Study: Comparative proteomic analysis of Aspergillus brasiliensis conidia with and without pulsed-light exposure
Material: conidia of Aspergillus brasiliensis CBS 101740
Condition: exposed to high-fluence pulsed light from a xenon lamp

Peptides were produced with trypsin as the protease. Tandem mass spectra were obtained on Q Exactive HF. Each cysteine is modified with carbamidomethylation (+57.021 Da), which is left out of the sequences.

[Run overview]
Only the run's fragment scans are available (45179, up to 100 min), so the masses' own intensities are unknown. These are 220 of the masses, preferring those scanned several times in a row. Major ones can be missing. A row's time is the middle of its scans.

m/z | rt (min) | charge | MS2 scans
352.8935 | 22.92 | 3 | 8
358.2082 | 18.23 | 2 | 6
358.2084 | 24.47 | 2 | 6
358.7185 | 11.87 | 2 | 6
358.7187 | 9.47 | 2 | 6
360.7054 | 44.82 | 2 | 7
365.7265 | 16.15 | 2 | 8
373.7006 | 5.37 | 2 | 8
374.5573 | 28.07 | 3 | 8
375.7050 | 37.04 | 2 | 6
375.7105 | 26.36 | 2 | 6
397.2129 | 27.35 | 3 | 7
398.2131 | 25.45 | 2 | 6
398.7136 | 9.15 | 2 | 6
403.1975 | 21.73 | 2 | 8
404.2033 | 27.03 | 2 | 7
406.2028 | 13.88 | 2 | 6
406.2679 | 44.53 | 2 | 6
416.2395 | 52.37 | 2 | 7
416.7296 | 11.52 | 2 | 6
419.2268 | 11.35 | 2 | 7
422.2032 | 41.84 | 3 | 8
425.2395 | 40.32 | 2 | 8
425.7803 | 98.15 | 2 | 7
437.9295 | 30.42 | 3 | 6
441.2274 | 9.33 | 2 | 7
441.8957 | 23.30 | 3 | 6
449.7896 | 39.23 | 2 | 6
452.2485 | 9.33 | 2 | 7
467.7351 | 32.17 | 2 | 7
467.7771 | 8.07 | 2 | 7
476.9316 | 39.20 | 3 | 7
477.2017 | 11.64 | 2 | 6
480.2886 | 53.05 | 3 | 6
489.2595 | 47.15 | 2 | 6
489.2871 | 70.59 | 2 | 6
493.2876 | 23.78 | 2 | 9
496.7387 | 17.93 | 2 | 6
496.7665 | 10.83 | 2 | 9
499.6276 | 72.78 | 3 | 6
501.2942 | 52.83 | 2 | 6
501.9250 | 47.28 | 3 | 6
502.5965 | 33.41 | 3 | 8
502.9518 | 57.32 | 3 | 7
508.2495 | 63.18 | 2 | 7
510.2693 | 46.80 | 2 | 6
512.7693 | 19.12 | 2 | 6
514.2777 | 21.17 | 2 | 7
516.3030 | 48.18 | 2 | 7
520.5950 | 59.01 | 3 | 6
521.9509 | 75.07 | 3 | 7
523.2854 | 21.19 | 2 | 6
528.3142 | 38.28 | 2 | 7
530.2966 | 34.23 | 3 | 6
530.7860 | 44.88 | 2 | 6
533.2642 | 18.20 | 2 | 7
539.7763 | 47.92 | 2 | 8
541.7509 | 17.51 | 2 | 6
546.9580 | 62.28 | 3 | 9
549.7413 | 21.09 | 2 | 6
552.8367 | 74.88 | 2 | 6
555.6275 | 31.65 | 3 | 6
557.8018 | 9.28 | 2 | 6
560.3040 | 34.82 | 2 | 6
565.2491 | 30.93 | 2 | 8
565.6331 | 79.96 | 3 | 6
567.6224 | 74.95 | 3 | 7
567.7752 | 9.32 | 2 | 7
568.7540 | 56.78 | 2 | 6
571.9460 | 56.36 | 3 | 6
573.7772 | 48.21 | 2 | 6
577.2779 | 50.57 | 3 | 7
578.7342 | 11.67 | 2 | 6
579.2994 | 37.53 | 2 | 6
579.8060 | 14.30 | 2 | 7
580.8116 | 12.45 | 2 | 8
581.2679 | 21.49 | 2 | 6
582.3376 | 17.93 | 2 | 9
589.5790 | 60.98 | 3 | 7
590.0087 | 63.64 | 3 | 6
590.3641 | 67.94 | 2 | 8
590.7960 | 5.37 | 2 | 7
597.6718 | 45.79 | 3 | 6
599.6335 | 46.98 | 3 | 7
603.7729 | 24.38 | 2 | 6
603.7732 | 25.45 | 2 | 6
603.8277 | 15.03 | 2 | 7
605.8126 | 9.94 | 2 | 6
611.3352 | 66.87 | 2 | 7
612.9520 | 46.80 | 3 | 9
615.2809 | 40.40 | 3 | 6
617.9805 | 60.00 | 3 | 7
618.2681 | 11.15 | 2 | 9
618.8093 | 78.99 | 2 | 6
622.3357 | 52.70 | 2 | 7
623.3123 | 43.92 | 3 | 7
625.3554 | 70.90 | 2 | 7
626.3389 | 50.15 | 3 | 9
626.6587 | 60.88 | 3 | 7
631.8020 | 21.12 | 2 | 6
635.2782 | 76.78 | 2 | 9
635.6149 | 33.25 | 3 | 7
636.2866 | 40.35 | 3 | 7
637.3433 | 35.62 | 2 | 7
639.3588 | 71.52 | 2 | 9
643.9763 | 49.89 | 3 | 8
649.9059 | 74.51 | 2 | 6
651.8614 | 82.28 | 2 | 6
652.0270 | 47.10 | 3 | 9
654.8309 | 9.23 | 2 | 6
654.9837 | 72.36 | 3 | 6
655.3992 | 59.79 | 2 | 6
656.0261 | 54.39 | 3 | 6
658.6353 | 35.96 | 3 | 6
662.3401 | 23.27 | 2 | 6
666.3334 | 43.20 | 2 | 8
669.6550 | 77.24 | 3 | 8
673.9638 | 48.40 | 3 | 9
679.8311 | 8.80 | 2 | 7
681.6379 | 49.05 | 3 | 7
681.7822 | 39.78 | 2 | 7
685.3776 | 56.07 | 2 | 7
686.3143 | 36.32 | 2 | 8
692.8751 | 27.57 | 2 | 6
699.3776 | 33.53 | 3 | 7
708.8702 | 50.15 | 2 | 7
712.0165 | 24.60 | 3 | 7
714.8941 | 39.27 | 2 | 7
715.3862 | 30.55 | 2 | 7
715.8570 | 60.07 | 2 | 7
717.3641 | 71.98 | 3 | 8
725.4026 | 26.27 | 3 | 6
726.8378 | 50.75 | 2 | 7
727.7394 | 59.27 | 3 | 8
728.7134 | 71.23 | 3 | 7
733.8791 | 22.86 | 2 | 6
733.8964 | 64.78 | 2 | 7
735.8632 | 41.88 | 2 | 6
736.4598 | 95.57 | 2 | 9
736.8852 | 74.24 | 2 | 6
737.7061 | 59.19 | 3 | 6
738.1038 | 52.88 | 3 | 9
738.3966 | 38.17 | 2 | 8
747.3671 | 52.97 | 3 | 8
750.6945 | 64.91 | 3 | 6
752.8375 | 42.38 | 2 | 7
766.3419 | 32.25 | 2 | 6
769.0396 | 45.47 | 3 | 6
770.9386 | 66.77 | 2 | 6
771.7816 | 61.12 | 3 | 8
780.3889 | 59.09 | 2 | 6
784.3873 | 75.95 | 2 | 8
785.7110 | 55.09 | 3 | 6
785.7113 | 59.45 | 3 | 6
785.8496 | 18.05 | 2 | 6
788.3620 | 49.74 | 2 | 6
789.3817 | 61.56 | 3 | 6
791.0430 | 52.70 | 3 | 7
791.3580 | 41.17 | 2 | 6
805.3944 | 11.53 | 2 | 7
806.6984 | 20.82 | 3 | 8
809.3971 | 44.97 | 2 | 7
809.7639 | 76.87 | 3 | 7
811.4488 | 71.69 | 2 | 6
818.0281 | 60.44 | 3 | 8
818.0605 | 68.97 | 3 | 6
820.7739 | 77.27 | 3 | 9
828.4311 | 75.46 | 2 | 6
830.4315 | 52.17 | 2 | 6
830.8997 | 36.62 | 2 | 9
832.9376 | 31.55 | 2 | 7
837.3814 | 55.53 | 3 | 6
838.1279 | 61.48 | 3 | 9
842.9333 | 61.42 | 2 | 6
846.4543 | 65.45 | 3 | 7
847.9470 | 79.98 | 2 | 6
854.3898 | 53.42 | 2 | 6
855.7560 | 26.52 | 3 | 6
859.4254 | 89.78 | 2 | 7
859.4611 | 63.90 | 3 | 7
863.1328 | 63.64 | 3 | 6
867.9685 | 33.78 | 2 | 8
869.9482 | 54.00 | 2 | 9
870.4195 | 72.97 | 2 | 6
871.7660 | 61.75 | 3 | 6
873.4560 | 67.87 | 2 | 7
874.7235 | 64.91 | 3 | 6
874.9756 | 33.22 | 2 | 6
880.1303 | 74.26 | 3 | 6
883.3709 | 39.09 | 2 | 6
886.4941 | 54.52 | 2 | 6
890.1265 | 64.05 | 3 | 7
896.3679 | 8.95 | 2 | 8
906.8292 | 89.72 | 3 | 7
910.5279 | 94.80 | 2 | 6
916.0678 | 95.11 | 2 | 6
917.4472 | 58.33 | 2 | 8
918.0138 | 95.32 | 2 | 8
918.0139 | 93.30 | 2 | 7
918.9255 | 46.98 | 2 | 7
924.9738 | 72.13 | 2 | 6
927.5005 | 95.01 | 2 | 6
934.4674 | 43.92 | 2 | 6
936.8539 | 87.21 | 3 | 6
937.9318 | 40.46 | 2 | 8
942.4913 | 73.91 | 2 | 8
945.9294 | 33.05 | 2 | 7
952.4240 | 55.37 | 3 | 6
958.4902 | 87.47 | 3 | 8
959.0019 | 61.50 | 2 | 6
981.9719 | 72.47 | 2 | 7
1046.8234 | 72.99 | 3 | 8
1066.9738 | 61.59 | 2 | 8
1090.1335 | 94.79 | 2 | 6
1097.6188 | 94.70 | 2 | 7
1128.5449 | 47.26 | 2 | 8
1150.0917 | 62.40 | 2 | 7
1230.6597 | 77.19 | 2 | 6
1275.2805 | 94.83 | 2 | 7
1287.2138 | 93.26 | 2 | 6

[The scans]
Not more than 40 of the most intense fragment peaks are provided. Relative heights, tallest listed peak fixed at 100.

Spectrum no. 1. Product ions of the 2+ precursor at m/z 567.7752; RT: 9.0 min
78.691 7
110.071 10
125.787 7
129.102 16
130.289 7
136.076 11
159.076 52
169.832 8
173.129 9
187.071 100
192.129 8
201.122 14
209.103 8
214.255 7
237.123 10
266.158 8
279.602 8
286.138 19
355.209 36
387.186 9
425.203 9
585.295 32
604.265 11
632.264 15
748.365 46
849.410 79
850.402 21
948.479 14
Peptide: DAVTYTEHAK (confidence 99%)
Identified fragments:
110.071 → immonium H
129.102 → y1-H2O+
136.076 → immonium Y
159.076 → a2+
187.071 → b2+
201.122 → y2-NH3+
209.103 → internal-HA
286.138 → b3+
355.209 → y3+
387.186 → b4+
425.203 → y7++
585.295 → y5+
748.365 → y6+
849.410 → y7+
948.479 → y8+

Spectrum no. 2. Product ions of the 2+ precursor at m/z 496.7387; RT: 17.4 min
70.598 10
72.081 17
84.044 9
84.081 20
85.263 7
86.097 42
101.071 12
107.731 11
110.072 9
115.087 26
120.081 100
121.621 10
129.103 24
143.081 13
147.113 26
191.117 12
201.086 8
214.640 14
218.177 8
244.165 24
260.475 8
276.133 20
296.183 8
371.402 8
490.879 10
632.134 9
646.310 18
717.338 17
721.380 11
Peptide: AGFAGEDTPK (confidence 90%)
Identified fragments:
84.044 → immonium E-H2O
84.081 → immonium K-NH3
101.071 → a2+
120.081 → immonium F
129.103 → y1-H2O+
147.113 → y1+
244.165 → y2+
276.133 → b3+
646.310 → y6+
717.338 → y7+

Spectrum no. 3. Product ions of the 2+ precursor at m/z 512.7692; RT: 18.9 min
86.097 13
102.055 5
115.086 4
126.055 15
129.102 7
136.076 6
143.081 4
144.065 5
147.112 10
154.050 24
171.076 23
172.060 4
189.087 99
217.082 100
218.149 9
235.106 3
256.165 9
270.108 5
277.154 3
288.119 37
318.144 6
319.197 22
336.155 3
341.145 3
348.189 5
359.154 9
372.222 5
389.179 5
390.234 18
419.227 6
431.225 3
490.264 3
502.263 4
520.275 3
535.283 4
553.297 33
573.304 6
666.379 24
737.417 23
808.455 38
Peptide: SEAAIYATAK (confidence 99%)
Identified fragments:
86.097 → immonium L/I
102.055 → immonium E
115.086 → internal-AA-CO
129.102 → y1-H2O+
136.076 → immonium Y
143.081 → internal-AA
147.112 → y1+
189.087 → a2+
217.082 → b2+
218.149 → y2+
235.106 → internal-YA
256.165 → internal-AAI
270.108 → b3-H2O+
277.154 → y5++
288.119 → b3+
318.144 → internal-YAT-H2O
319.197 → y3+
336.155 → internal-YAT
341.145 → b4-H2O+
348.189 → internal-AIY
359.154 → b4+
372.222 → y4-H2O+
390.234 → y4+
419.227 → internal-AAIY
535.283 → y5-H2O+
553.297 → y5+
666.379 → y6+
737.417 → y7+
808.455 → y8+

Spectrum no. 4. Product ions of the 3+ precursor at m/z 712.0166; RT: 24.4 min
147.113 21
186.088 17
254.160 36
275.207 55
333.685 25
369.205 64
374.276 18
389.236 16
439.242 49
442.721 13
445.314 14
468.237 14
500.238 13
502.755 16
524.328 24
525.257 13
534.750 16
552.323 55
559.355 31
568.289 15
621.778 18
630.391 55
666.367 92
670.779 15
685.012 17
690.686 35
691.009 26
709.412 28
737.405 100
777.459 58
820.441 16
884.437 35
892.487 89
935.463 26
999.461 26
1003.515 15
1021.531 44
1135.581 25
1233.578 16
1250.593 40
Peptide: RPGQINAM[Oxidation]DNEDFANAVKK (confidence 99%)
Identified fragments:
147.113 → y1+
186.088 → internal-GQ
254.160 → b2+
275.207 → y2+
333.685 → b6++
369.205 → b7++
374.276 → y3+
389.236 → y7++
439.242 → b4+
442.721 → b8++
445.314 → y4+
500.238 → b9++
502.755 → y9-NH3++
524.328 → a5+
552.323 → b5+
559.355 → y5+
568.289 → y10++
621.778 → b11++
630.391 → y6+
666.367 → b6+
670.779 → b12-NH3++
690.686 → p-CH4SO+++
709.412 → a7+
737.405 → b7+
777.459 → y7+
820.441 → b8-CH4SO+
884.437 → b8+
892.487 → y8+
935.463 → b9-CH4SO+
999.461 → b9+
1003.515 → y9-H2O+
1021.531 → y9+
1135.581 → y10+
1233.578 → y11-NH3+
1250.593 → y11+

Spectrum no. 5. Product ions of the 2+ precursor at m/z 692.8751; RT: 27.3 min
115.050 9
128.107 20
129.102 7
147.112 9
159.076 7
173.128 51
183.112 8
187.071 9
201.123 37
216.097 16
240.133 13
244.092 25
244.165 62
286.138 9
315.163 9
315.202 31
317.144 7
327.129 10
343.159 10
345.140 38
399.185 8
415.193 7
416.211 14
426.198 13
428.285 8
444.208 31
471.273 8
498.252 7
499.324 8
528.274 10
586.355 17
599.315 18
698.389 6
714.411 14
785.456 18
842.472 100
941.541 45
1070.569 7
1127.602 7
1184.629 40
Peptide: VTGGEVGAQSALAPK (confidence 99%)
Identified fragments:
115.050 → internal-GG
129.102 → y1-H2O+
147.112 → y1+
159.076 → internal-TG
173.128 → a2+
183.112 → b2-H2O+
187.071 → internal-GE
201.123 → b2+
216.097 → internal-QS
240.133 → b3-H2O+
244.092 → internal-GGE
244.165 → y2+
286.138 → internal-GEV
315.163 → b4+
315.202 → y3+
343.159 → internal-GGEV
345.140 → internal-TGGE
416.211 → a5+
426.198 → b5-H2O+
428.285 → y4+
444.208 → b5+
471.273 → y10++
499.324 → y5+
586.355 → y6+
714.411 → y7+
785.456 → y8+
842.472 → y9+
941.541 → y10+
1127.602 → y12+
1184.629 → y13+

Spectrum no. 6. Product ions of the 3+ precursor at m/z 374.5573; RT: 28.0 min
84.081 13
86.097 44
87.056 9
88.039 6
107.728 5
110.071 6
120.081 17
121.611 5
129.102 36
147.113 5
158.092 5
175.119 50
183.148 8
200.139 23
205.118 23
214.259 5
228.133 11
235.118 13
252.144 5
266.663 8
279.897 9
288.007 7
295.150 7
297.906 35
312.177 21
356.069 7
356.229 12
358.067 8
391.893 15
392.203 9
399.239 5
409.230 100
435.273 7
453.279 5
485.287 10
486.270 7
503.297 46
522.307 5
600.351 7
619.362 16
Peptide: NLKFPLPHR (confidence 99%)
Identified fragments:
84.081 → immonium K-NH3
86.097 → immonium L/I
87.056 → a1+
110.071 → immonium H
120.081 → immonium F
158.092 → y1-NH3+
175.119 → y1+
200.139 → a2+
205.118 → y3++
228.133 → b2+
235.118 → internal-PH
295.150 → y2-NH3+
312.177 → y2+
356.229 → b3+
392.203 → y3-NH3+
409.230 → y3+
485.287 → b4-H2O+
486.270 → b4-NH3+
503.297 → b4+
600.351 → b5+
619.362 → y5+

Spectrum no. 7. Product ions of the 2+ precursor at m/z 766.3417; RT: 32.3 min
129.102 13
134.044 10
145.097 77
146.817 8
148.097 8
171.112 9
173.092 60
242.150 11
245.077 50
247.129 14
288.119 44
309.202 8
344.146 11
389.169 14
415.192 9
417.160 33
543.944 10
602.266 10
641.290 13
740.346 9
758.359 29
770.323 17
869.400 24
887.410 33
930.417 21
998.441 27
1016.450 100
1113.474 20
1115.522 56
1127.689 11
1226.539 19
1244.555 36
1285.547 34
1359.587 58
Peptide: TADEVEERPEELD (confidence 99%)
Identified fragments:
134.044 → y1+
145.097 → a2+
173.092 → b2+
245.077 → internal-DE
247.129 → y2+
288.119 → b3+
344.146 → internal-DEV
389.169 → a4+
415.192 → internal-EER
417.160 → b4+
602.266 → y5+
740.346 → y6-H2O+
758.359 → y6+
869.400 → y7-H2O+
887.410 → y7+
930.417 → b8+
998.441 → y8-H2O+
1016.450 → y8+
1115.522 → y9+
1226.539 → y10-H2O+
1244.555 → y10+
1285.547 → b11+
1359.587 → y11+

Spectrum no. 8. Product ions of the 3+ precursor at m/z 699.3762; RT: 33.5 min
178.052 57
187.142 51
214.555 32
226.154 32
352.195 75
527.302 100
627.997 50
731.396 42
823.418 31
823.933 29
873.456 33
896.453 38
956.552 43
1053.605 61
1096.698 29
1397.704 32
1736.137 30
Peptide: TIHVSQTEFPPKSPTIASR (confidence 90%)
Identified fragments:
187.142 → a2+
226.154 → internal-PK
352.195 → b3+
527.302 → y10++
627.997 → y17+++
731.396 → y7+
823.418 → y15++
873.456 → b16-H2O++
896.453 → b8+
956.552 → y9+
1053.605 → y10+

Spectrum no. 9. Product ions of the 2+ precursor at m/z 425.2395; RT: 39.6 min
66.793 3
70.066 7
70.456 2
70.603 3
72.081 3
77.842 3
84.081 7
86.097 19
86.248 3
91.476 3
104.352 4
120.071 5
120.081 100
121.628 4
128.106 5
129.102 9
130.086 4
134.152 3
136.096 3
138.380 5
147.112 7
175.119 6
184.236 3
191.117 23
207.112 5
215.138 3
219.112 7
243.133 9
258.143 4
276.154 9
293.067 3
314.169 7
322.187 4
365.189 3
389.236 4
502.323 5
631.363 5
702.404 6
Peptide: FAELLEK (confidence 99%)
Identified fragments:
84.081 → immonium K-NH3
86.097 → immonium L/I
120.081 → immonium F
129.102 → y1-H2O+
130.086 → y1-NH3+
147.112 → y1+
191.117 → a2+
215.138 → internal-EL-CO
219.112 → b2+
243.133 → internal-EL
258.143 → y2-H2O+
276.154 → y2+
314.169 → internal-AEL
389.236 → y3+
502.323 → y4+
631.363 → y5+
702.404 → y6+

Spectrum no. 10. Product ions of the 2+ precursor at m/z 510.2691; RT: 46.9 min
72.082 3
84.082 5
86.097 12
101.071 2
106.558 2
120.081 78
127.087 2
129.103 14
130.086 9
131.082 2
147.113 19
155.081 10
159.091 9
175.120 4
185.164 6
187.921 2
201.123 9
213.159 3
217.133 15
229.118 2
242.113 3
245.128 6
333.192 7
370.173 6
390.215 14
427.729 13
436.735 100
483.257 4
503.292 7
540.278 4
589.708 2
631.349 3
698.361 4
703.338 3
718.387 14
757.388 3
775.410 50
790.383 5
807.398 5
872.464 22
Peptide: FPGSQLGWK (confidence 99%)
Identified fragments:
84.082 → immonium K-NH3
86.097 → immonium L/I
101.071 → immonium Q
120.081 → immonium F
127.087 → internal-PG-CO
129.103 → y1-H2O+
130.086 → y1-NH3+
147.113 → y1+
155.081 → internal-PG
159.091 → immonium W
217.133 → a2+
242.113 → internal-PGS
245.128 → b2+
333.192 → y2+
370.173 → internal-PGSQ
390.215 → y3+
427.729 → y8-H2O++
436.735 → y8++
483.257 → internal-PGSQL
503.292 → y4+
540.278 → internal-PGSQLG
631.349 → y5+
718.387 → y6+
775.410 → y7+
872.464 → y8+

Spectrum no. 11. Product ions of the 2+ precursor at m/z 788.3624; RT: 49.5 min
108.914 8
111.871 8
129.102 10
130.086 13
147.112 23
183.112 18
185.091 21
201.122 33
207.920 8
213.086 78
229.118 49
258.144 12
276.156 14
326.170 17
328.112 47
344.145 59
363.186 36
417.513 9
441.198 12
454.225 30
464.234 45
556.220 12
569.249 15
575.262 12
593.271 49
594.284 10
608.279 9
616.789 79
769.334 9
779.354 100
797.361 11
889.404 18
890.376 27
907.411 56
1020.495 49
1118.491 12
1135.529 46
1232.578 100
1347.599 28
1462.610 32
Peptide: IDDPDLQWETSEK (confidence 99%)
Identified fragments:
129.102 → y1-H2O+
130.086 → y1-NH3+
147.112 → y1+
185.091 → internal-DP-CO
201.122 → a2+
213.086 → internal-DP
229.118 → b2+
258.144 → y2-H2O+
276.156 → y2+
326.170 → internal-PDL
328.112 → internal-DDP
344.145 → b3+
363.186 → y3+
441.198 → b4+
454.225 → internal-PDLQ
464.234 → y4+
556.220 → b5+
575.262 → y5-H2O+
593.271 → y5+
608.279 → y10-NH3++
616.789 → y10++
779.354 → y6+
797.361 → b7+
889.404 → y7-H2O+
890.376 → y7-NH3+
907.411 → y7+
1020.495 → y8+
1118.491 → y9-NH3+
1135.529 → y9+
1232.578 → y10+
1347.599 → y11+
1462.610 → y12+

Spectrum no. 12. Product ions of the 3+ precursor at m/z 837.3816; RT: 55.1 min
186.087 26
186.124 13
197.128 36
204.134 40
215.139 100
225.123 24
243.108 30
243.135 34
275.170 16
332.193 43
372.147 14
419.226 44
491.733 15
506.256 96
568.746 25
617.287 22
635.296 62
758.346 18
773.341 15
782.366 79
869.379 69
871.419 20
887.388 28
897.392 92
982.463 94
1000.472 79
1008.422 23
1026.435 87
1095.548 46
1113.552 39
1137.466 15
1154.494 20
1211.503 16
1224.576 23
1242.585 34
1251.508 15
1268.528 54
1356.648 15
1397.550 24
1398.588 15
Peptide: EIETYHNLLEGGQEDFESSGAGK (confidence 99%)
Identified fragments:
186.087 → internal-GQ
186.124 → y2-H2O+
204.134 → y2+
215.139 → a2+
225.123 → b2-H2O+
243.108 → internal-GGQ
243.135 → b2+
275.170 → y3+
332.193 → y4+
372.147 → internal-EGGQ
419.226 → y5+
491.733 → b8-H2O++
506.256 → y6+
568.746 → y11-H2O++
617.287 → y7-H2O+
635.296 → y7+
773.341 → b6+
782.366 → y8+
869.379 → b7-H2O+
887.388 → b7+
897.392 → y9+
982.463 → b8-H2O+
1000.472 → b8+
1008.422 → y10-H2O+
1026.435 → y10+
1095.548 → b9-H2O+
1113.552 → b9+
1137.466 → y11-NH3+
1154.494 → y11+
1211.503 → y12+
1224.576 → b10-H2O+
1242.585 → b10+
1251.508 → y13-NH3+
1268.528 → y13+
1356.648 → b12+

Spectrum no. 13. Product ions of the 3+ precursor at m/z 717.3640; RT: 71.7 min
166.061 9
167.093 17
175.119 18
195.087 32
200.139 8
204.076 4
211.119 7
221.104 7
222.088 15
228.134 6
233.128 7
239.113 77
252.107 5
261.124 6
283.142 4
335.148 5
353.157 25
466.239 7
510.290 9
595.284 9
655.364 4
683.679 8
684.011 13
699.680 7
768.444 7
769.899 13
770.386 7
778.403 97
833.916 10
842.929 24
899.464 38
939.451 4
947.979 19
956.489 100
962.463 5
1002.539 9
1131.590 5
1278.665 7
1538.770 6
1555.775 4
Peptide: THNLEPYFESFINNLRR (confidence 90%)
Identified fragments:
175.119 → y1+
200.139 → internal-NL-CO
211.119 → a2+
221.104 → b2-H2O+
228.134 → internal-NL
233.128 → internal-PY-CO
239.113 → b2+
252.107 → internal-HN
261.124 → internal-PY
335.148 → b3-H2O+
353.157 → b3+
466.239 → b4+
510.290 → y8++
595.284 → b5+
655.364 → y5-NH3+
683.679 → y16+++
684.011 → y16+++ iso1
768.444 → y6-NH3+
769.899 → y12-NH3++
778.403 → y12++
833.916 → y13-H2O++
842.929 → y13++
899.464 → y14++
947.979 → y15-NH3++
956.489 → y15++
1002.539 → y8-NH3+
1131.590 → y9-NH3+
1278.665 → y10-NH3+
1538.770 → y12-NH3+

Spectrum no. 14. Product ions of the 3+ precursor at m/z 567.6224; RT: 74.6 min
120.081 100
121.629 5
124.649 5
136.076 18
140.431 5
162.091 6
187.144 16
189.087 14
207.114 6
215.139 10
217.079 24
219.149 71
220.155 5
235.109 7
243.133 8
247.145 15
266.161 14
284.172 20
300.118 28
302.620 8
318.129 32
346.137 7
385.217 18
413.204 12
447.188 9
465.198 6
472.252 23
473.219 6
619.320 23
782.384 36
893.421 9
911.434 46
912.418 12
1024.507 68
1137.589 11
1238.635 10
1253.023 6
Peptide: VFSETILEYFSTHK (confidence 99%)
Identified fragments:
120.081 → immonium F
136.076 → immonium Y
187.144 → internal-TI-CO
189.087 → internal-ST
207.114 → internal-FS-CO
215.139 → internal-TI
219.149 → a2+
235.109 → internal-FS
243.133 → internal-LE
247.145 → b2+
266.161 → y2-H2O+
284.172 → y2+
300.118 → internal-SET-H2O
318.129 → internal-SET
385.217 → y3+
465.198 → internal-FSET
472.252 → y4+
619.320 → y5+
782.384 → y6+
893.421 → y7-H2O+
911.434 → y7+
1024.507 → y8+
1137.589 → y9+
1238.635 → y10+

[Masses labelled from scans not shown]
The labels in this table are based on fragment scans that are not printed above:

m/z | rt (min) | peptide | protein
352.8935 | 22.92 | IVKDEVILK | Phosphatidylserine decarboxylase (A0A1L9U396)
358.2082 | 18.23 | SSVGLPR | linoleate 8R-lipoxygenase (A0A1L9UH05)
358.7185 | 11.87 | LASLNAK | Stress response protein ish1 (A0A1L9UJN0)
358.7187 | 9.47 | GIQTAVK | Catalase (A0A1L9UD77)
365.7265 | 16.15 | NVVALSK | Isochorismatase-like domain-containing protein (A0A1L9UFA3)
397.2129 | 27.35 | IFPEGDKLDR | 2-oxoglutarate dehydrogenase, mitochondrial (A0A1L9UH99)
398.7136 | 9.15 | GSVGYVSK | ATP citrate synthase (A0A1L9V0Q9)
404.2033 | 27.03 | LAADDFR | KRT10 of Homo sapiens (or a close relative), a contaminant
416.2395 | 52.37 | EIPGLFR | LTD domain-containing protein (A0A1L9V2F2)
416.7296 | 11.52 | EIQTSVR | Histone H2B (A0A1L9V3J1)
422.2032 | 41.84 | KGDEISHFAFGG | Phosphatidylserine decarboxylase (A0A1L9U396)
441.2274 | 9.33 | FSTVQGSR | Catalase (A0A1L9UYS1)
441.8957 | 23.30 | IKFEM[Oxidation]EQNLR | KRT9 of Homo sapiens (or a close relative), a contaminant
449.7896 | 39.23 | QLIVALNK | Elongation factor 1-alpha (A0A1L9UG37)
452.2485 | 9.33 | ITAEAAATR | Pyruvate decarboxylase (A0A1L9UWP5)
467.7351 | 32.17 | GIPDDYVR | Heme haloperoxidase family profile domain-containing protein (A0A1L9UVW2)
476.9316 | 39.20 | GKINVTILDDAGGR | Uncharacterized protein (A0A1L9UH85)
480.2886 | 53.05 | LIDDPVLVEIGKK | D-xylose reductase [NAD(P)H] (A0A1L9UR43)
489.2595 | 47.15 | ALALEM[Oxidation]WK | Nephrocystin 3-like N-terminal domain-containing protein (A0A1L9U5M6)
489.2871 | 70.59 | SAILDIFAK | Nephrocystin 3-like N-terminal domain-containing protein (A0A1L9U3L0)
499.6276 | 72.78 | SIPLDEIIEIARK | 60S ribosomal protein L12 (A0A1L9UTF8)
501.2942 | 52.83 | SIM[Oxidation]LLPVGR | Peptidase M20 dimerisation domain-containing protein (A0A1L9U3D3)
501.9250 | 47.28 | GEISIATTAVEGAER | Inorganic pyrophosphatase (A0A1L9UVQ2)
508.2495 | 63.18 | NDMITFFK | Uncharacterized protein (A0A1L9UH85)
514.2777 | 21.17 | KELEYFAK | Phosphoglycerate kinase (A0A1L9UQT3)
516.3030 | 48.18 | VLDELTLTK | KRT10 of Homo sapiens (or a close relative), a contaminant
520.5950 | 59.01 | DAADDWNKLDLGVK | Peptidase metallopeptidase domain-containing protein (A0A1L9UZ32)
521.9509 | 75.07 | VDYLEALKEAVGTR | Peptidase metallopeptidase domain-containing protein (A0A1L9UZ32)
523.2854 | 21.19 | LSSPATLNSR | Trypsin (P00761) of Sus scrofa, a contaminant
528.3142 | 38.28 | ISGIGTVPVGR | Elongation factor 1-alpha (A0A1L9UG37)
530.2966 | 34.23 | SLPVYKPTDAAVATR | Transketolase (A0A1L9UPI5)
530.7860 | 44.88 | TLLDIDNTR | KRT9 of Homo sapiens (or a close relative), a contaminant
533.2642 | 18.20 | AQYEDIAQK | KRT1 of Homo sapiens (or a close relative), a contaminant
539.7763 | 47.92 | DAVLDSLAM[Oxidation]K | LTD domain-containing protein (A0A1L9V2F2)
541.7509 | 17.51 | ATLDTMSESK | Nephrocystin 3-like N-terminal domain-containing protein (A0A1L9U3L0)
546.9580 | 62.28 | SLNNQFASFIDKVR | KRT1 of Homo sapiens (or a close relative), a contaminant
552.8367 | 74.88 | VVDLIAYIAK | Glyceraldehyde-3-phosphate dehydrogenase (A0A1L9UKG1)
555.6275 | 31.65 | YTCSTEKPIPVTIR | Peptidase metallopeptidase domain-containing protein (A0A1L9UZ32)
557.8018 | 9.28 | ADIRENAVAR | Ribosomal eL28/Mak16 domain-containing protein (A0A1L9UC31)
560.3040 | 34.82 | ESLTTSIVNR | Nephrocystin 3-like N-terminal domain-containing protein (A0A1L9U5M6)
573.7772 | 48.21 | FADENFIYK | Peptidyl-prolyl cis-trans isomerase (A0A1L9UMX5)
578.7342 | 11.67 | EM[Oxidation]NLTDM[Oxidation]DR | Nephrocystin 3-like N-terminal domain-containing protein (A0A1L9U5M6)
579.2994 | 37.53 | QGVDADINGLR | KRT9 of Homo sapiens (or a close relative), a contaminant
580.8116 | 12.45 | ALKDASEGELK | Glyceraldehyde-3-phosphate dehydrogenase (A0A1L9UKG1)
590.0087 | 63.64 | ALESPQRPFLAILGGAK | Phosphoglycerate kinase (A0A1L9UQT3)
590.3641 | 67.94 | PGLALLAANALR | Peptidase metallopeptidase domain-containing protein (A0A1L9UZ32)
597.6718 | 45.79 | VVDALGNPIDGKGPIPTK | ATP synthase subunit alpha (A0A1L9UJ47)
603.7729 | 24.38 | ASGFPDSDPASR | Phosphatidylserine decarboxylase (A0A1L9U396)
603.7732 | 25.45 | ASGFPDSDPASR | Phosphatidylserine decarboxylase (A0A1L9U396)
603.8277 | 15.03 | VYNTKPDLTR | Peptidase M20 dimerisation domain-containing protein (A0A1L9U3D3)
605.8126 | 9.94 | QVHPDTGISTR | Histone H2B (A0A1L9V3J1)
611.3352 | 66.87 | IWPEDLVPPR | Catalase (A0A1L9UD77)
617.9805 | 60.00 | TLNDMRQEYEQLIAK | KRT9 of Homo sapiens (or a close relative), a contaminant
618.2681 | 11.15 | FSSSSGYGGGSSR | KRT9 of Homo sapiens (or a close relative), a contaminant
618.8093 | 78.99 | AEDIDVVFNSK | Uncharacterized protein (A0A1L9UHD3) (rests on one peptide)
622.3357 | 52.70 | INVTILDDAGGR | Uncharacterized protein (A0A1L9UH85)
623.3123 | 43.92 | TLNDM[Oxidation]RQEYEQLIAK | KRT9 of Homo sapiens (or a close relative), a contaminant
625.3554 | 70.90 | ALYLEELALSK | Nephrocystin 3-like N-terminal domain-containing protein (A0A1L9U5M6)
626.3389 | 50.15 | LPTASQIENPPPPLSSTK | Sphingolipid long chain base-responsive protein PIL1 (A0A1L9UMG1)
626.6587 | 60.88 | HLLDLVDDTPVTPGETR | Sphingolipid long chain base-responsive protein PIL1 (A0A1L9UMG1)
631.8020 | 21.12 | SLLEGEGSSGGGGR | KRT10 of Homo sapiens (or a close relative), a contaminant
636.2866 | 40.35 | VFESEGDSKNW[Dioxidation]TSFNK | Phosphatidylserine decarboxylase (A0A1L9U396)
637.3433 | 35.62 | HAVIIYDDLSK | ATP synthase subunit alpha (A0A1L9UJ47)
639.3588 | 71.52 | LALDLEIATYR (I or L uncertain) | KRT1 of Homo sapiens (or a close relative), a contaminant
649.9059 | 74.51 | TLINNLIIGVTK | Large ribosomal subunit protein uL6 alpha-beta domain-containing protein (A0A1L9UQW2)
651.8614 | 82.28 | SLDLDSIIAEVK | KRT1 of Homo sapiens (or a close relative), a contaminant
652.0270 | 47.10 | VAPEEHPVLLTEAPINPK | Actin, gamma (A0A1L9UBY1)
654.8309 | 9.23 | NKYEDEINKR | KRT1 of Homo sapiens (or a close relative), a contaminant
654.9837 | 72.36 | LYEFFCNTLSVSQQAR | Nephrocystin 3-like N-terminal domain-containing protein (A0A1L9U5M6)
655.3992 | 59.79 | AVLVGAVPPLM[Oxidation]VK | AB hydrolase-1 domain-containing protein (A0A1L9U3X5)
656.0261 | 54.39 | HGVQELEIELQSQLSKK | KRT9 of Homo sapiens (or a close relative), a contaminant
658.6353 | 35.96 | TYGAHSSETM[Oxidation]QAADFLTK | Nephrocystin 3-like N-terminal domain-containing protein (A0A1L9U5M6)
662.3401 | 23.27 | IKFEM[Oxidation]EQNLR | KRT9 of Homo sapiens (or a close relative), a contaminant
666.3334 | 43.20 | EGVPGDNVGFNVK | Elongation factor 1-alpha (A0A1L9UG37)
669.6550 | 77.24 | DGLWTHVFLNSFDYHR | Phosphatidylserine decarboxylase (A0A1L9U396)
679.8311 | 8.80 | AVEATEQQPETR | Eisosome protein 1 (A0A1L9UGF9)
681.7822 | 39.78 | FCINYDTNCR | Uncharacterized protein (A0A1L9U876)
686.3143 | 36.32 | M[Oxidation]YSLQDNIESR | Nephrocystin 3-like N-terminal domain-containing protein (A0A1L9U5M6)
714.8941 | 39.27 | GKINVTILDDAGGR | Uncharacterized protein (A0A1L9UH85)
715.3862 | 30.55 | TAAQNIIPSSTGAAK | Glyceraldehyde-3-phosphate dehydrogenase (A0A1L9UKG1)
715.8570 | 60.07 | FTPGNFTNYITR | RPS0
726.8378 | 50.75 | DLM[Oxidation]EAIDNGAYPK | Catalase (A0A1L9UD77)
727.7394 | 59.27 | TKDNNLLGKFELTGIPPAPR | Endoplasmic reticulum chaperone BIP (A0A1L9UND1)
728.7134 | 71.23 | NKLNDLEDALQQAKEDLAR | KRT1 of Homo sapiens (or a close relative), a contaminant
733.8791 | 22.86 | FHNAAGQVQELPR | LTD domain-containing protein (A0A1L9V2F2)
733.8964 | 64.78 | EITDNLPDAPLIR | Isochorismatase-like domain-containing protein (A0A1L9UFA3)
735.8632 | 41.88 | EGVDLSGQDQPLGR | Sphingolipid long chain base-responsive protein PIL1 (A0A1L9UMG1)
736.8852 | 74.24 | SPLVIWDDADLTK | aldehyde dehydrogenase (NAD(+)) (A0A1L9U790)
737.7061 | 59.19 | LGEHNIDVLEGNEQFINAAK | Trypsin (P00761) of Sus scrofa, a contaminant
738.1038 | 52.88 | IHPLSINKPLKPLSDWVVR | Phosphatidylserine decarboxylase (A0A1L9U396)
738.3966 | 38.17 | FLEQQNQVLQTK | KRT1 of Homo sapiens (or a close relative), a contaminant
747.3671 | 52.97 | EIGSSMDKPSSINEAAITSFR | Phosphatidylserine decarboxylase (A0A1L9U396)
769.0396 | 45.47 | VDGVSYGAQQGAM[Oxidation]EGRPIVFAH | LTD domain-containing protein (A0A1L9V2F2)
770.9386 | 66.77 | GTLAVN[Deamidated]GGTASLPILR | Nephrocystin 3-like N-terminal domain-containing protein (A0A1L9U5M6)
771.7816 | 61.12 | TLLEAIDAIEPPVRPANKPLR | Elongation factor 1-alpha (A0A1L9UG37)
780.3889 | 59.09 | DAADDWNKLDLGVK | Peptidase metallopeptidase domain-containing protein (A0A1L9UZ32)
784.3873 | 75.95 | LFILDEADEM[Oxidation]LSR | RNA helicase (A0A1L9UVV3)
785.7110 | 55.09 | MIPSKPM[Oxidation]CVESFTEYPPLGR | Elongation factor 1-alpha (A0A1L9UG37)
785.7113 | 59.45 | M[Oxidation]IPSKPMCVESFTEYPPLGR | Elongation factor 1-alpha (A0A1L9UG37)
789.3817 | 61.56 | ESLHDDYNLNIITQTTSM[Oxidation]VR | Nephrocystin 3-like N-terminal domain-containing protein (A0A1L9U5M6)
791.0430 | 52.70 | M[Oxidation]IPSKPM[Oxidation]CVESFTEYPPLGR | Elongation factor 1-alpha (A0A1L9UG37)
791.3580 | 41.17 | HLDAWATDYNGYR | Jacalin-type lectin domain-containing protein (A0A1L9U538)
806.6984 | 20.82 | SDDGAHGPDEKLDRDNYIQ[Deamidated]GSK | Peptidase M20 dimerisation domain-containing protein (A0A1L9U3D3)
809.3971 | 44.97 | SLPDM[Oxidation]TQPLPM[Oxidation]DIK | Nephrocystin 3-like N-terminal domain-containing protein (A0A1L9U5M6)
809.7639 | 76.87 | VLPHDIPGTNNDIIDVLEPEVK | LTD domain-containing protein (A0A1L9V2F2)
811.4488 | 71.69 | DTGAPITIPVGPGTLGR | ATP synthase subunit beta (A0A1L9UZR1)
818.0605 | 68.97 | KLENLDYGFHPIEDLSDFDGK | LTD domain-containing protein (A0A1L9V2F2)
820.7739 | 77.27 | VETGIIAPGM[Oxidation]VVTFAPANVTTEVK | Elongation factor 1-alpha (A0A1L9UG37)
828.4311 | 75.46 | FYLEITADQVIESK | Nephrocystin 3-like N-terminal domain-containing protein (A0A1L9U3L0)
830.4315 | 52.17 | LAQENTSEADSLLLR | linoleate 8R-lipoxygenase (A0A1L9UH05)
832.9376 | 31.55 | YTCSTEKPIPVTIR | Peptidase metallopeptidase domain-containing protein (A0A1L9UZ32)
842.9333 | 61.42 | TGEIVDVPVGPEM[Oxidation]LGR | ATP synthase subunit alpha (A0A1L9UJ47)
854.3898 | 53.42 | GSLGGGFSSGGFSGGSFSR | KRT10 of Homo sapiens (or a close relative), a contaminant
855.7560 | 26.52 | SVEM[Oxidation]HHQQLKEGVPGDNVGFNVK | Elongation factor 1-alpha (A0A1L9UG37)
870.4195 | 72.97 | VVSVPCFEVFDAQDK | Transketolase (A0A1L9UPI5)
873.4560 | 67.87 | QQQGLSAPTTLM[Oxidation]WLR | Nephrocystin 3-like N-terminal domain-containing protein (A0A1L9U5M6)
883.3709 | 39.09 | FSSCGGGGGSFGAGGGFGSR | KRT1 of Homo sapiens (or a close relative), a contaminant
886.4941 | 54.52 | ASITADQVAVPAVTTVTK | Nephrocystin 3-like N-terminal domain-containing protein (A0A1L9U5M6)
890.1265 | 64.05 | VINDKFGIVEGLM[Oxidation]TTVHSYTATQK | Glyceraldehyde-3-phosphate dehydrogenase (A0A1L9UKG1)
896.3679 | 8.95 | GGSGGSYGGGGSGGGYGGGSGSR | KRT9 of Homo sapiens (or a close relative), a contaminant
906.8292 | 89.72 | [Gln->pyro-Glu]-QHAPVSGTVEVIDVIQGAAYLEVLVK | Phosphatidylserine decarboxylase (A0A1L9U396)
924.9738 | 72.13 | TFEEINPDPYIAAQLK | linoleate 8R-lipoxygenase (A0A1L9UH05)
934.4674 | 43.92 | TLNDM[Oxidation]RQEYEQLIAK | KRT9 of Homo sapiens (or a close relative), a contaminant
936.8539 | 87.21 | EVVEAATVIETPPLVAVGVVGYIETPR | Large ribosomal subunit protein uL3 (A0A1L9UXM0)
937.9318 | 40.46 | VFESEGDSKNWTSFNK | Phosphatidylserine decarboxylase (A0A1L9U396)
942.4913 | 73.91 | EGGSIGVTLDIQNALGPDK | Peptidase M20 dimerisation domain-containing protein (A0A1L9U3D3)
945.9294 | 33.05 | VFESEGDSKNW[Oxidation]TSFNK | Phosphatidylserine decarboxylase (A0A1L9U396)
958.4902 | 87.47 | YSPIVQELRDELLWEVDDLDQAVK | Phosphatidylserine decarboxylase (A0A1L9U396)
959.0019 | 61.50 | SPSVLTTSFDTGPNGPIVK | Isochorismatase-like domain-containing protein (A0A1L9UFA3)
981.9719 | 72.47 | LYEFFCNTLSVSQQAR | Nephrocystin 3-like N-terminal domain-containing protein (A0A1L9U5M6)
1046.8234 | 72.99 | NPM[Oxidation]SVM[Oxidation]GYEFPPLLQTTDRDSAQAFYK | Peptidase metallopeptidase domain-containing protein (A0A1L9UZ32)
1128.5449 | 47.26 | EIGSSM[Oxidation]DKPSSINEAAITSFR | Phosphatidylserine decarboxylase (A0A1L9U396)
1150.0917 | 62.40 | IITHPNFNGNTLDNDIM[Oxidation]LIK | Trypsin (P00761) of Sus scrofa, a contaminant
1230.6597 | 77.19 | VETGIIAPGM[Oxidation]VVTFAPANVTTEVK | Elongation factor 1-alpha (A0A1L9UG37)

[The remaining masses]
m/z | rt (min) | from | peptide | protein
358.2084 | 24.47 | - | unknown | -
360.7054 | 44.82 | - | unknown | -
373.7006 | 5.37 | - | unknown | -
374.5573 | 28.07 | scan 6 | NLKFPLPHR | 60S ribosomal protein L20 (A0A1L9UTL2)
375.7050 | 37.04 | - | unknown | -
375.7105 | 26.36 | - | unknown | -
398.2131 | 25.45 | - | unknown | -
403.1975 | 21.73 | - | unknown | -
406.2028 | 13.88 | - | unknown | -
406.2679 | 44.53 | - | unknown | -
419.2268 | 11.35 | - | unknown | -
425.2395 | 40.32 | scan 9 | FAELLEK | Elongation factor 1-alpha (A0A1L9UG37)
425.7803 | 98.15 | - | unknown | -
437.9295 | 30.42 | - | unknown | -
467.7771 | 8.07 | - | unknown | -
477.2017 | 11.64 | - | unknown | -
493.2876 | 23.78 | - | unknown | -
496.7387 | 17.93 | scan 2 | AGFAGEDTPK | Actin-related protein 4 (A0A1L9UUU3)
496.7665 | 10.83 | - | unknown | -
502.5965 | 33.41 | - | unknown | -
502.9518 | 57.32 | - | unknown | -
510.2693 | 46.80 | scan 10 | FPGSQLGWK | Peptidase metallopeptidase domain-containing protein (A0A1L9UZ32)
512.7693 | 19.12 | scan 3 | SEAAIYATAK | Peptidase M20 dimerisation domain-containing protein (A0A1L9U3D3)
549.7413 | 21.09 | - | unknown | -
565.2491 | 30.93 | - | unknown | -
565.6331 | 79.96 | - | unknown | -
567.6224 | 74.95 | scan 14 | VFSETILEYFSTHK | Nephrocystin 3-like N-terminal domain-containing protein (A0A1L9U3L0)
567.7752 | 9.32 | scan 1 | DAVTYTEHAK | Histone H4 (A0A1L9UPB4)
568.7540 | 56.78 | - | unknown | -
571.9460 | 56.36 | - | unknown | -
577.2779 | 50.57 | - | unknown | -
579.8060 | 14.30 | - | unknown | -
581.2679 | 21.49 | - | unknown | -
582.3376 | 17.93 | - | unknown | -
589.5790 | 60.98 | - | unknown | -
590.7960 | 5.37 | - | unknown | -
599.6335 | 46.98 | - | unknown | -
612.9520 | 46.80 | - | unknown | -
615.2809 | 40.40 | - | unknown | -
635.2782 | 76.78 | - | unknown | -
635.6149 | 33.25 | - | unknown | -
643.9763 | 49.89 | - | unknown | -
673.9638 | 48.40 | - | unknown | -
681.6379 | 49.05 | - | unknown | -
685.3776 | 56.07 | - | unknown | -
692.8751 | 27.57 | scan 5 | VTGGEVGAQSALAPK | 60S ribosomal protein L12 (A0A1L9UTF8)
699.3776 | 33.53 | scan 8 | TIHVSQTEFPPKSPTIASR | Catalase (A0A1L9UD77)
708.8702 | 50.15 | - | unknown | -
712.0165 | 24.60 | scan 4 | RPGQINAM[Oxidation]DNEDFANAVKK | Isochorismatase-like domain-containing protein (A0A1L9UFA3)
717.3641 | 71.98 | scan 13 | THNLEPYFESFINNLRR | KRT1 of Homo sapiens (or a close relative), a contaminant
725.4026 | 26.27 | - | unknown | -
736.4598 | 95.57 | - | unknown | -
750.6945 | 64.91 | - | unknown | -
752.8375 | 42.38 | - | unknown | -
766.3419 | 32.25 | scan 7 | TADEVEERPEELD | Endoplasmic reticulum chaperone BIP (A0A1L9UND1)
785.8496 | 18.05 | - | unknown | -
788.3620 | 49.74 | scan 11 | IDDPDLQWETSEK | Uncharacterized protein (A0A1L9UV60)
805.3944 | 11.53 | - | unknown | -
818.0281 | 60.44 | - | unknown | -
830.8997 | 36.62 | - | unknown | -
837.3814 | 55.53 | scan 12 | EIETYHNLLEGGQEDFESSGAGK | KRT9 of Homo sapiens (or a close relative), a contaminant
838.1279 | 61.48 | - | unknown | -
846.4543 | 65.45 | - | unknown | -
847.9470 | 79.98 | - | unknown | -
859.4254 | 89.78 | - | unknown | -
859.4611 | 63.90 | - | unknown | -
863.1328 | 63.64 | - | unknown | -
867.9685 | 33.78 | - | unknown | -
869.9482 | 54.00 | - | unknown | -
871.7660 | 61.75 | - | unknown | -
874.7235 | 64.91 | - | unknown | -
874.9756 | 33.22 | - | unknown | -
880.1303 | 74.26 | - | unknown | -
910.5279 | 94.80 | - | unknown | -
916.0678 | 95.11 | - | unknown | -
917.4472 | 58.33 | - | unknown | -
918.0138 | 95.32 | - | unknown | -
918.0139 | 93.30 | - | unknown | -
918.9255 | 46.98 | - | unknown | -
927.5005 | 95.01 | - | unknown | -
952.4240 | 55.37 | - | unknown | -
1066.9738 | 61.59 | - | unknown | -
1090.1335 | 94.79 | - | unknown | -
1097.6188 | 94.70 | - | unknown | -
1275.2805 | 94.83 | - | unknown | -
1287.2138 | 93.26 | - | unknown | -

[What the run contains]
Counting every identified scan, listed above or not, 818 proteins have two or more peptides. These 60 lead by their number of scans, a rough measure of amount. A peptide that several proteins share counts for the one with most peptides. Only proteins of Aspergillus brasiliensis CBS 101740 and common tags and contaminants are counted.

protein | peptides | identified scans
Nephrocystin 3-like N-terminal domain-containing protein (ASPBRDRAFT_162737, A0A1L9U5M6) | 139 | 513
Phosphatidylserine decarboxylase (ASPBRDRAFT_49221, A0A1L9U396) | 51 | 462
Nephrocystin 3-like N-terminal domain-containing protein (ASPBRDRAFT_211648, A0A1L9U3L0) | 121 | 381
Keratin, type II cytoskeletal 1 (KRT1, P04264, Homo sapiens), a common contaminant | 55 | 263
Cholesterol oxidase (ASPBRDRAFT_204420, A0A1L9URA2) | 69 | 249
Endoplasmic reticulum chaperone BIP (ASPBRDRAFT_54786, A0A1L9UND1) | 54 | 226
linoleate 8R-lipoxygenase (ASPBRDRAFT_127895, A0A1L9UH05) | 68 | 217
Elongation factor 2 (ASPBRDRAFT_400991, A0A1L9UWY7) | 66 | 200
Catalase (ASPBRDRAFT_130627, A0A1L9UD77) | 55 | 195
Elongation factor 1-alpha (ASPBRDRAFT_180763, A0A1L9UG37) | 38 | 183
Uncharacterized protein (ASPBRDRAFT_119451, A0A1L9USW0) | 67 | 171
Glyceraldehyde-3-phosphate dehydrogenase (ASPBRDRAFT_196232, A0A1L9UKG1) | 35 | 168
Keratin, type I cytoskeletal 10 (KRT10, P13645, Homo sapiens), a common contaminant | 43 | 163
Keratin, type I cytoskeletal 9 (KRT9, P35527, Homo sapiens), a common contaminant | 31 | 155
Alcohol dehydrogenase-like N-terminal domain-containing protein (ASPBRDRAFT_45633, A0A1L9UCB3) | 37 | 149
Sphingolipid long chain base-responsive protein PIL1 (ASPBRDRAFT_673367, A0A1L9UMG1) | 32 | 149
LTD domain-containing protein (ASPBRDRAFT_61553, A0A1L9V2F2) | 29 | 134
Transketolase (ASPBRDRAFT_194499, A0A1L9UPI5) | 44 | 131
Actin, gamma (ASPBRDRAFT_46489, A0A1L9UBY1) | 28 | 128
Peptidase metallopeptidase domain-containing protein (ASPBRDRAFT_36076, A0A1L9UZ32) | 13 | 125
aldehyde dehydrogenase (NAD(+)) (ASPBRDRAFT_33923, A0A1L9U790) | 30 | 124
Keratin, type II cytoskeletal 2 epidermal (KRT2, P35908, Homo sapiens), a common contaminant | 45 | 123
ATP synthase subunit alpha (ASPBRDRAFT_43049, A0A1L9UJ47) | 36 | 123
ATP synthase subunit beta (ASPBRDRAFT_228390, A0A1L9UZR1) | 26 | 111
Trypsin (P00761, Sus scrofa), a common contaminant | 4 | 110
Phosphoglycerate kinase (ASPBRDRAFT_121608, A0A1L9UQT3) | 39 | 109
ATP citrate synthase (ASPBRDRAFT_113236, A0A1L9V0Q9) | 46 | 107
Histidine kinase/HSP90-like ATPase domain-containing protein (ASPBRDRAFT_131464, A0A1L9UCE4) | 45 | 100
Fatty acid synthase subunit beta (ASPBRDRAFT_194025, A0A1L9UV02) | 58 | 92
Enolase (ASPBRDRAFT_129036, A0A1L9UGE4) | 27 | 91
5-methyltetrahydropteroyltriglutamate--homocysteine S-methyltransferase (ASPBRDRAFT_31046, A0A1L9UI03) | 41 | 90
Eisosome protein 1 (ASPBRDRAFT_45014, A0A1L9UGF9) | 38 | 90
Formate dehydrogenase (ASPBRDRAFT_132104, A0A1L9UBY3) | 27 | 90
Uncharacterized protein (ASPBRDRAFT_179032, A0A1L9UH85) | 15 | 88
Catalase (ASPBRDRAFT_35995, A0A1L9UYS1) | 31 | 87
Pyruvate carboxylase (ASPBRDRAFT_127560, A0A1L9UI34) | 44 | 86
Aconitate hydratase, mitochondrial (ASPBRDRAFT_40905, A0A1L9UNG2) | 35 | 86
Xylulose 5-phosphate/Fructose 6-phosphate phosphoketolase N-terminal domain-containing protein (ASPBRDRAFT_137379, A0A1L9U589) | 34 | 86
Endoplasmic reticulum chaperone BIP (ASPBRDRAFT_42852, A0A1L9UIM5) | 34 | 85
UTP--glucose-1-phosphate uridylyltransferase (ASPBRDRAFT_59659, A0A1L9U4G0) | 39 | 83
6-phosphogluconate dehydrogenase, decarboxylating (ASPBRDRAFT_70964, A0A1L9V0W5) | 32 | 79
Aldehyde dehydrogenase (ASPBRDRAFT_194438, A0A1L9UPC5) | 30 | 78
40S ribosomal protein S3 (ASPBRDRAFT_155391, A0A1L9UFR2) | 26 | 76
MGS-like domain-containing protein (ASPBRDRAFT_44222, A0A1L9UI06) | 37 | 75
Fatty acid synthase subunit alpha (ASPBRDRAFT_205359, A0A1L9UUG5) | 47 | 74
Peptidase M20 dimerisation domain-containing protein (ASPBRDRAFT_164186, A0A1L9U3D3) | 14 | 74
Acetyl-coenzyme A synthetase (ASPBRDRAFT_43884, A0A1L9UH34) | 35 | 71
Oxidoreductase molybdopterin-binding domain-containing protein (ASPBRDRAFT_173972, A0A1L9UNY7) | 30 | 71
40S ribosomal protein S4 (ASPBRDRAFT_51000, A0A1L9V2R0) | 23 | 69
Plasma membrane ATPase (ASPBRDRAFT_131155, A0A1L9UCL1) | 27 | 68
alcohol dehydrogenase (ASPBRDRAFT_58052, A0A1L9UAX2) | 26 | 68
Catalase-peroxidase (katG, A0A1L9UU10) | 29 | 66
RNA helicase (ASPBRDRAFT_378472, A0A1L9UVV3) | 25 | 66
Transaldolase (ASPBRDRAFT_175619, A0A1L9ULK4) | 25 | 65
DUF6987 domain-containing protein (ASPBRDRAFT_130294, A0A1L9UDQ2) | 35 | 64
Uncharacterized protein (ASPBRDRAFT_193969, A0A1L9UUE7) | 39 | 62
Large ribosomal subunit protein uL3 (ASPBRDRAFT_192519, A0A1L9UXM0) | 28 | 62
L-xylulose reductase (ASPBRDRAFT_46084, A0A1L9UB81) | 22 | 62
Uncharacterized protein (ASPBRDRAFT_39823, A0A1L9USF9) | 22 | 61
Ubiquitin-like domain-containing protein (ASPBRDRAFT_117870, A0A1L9UX45) | 10 | 61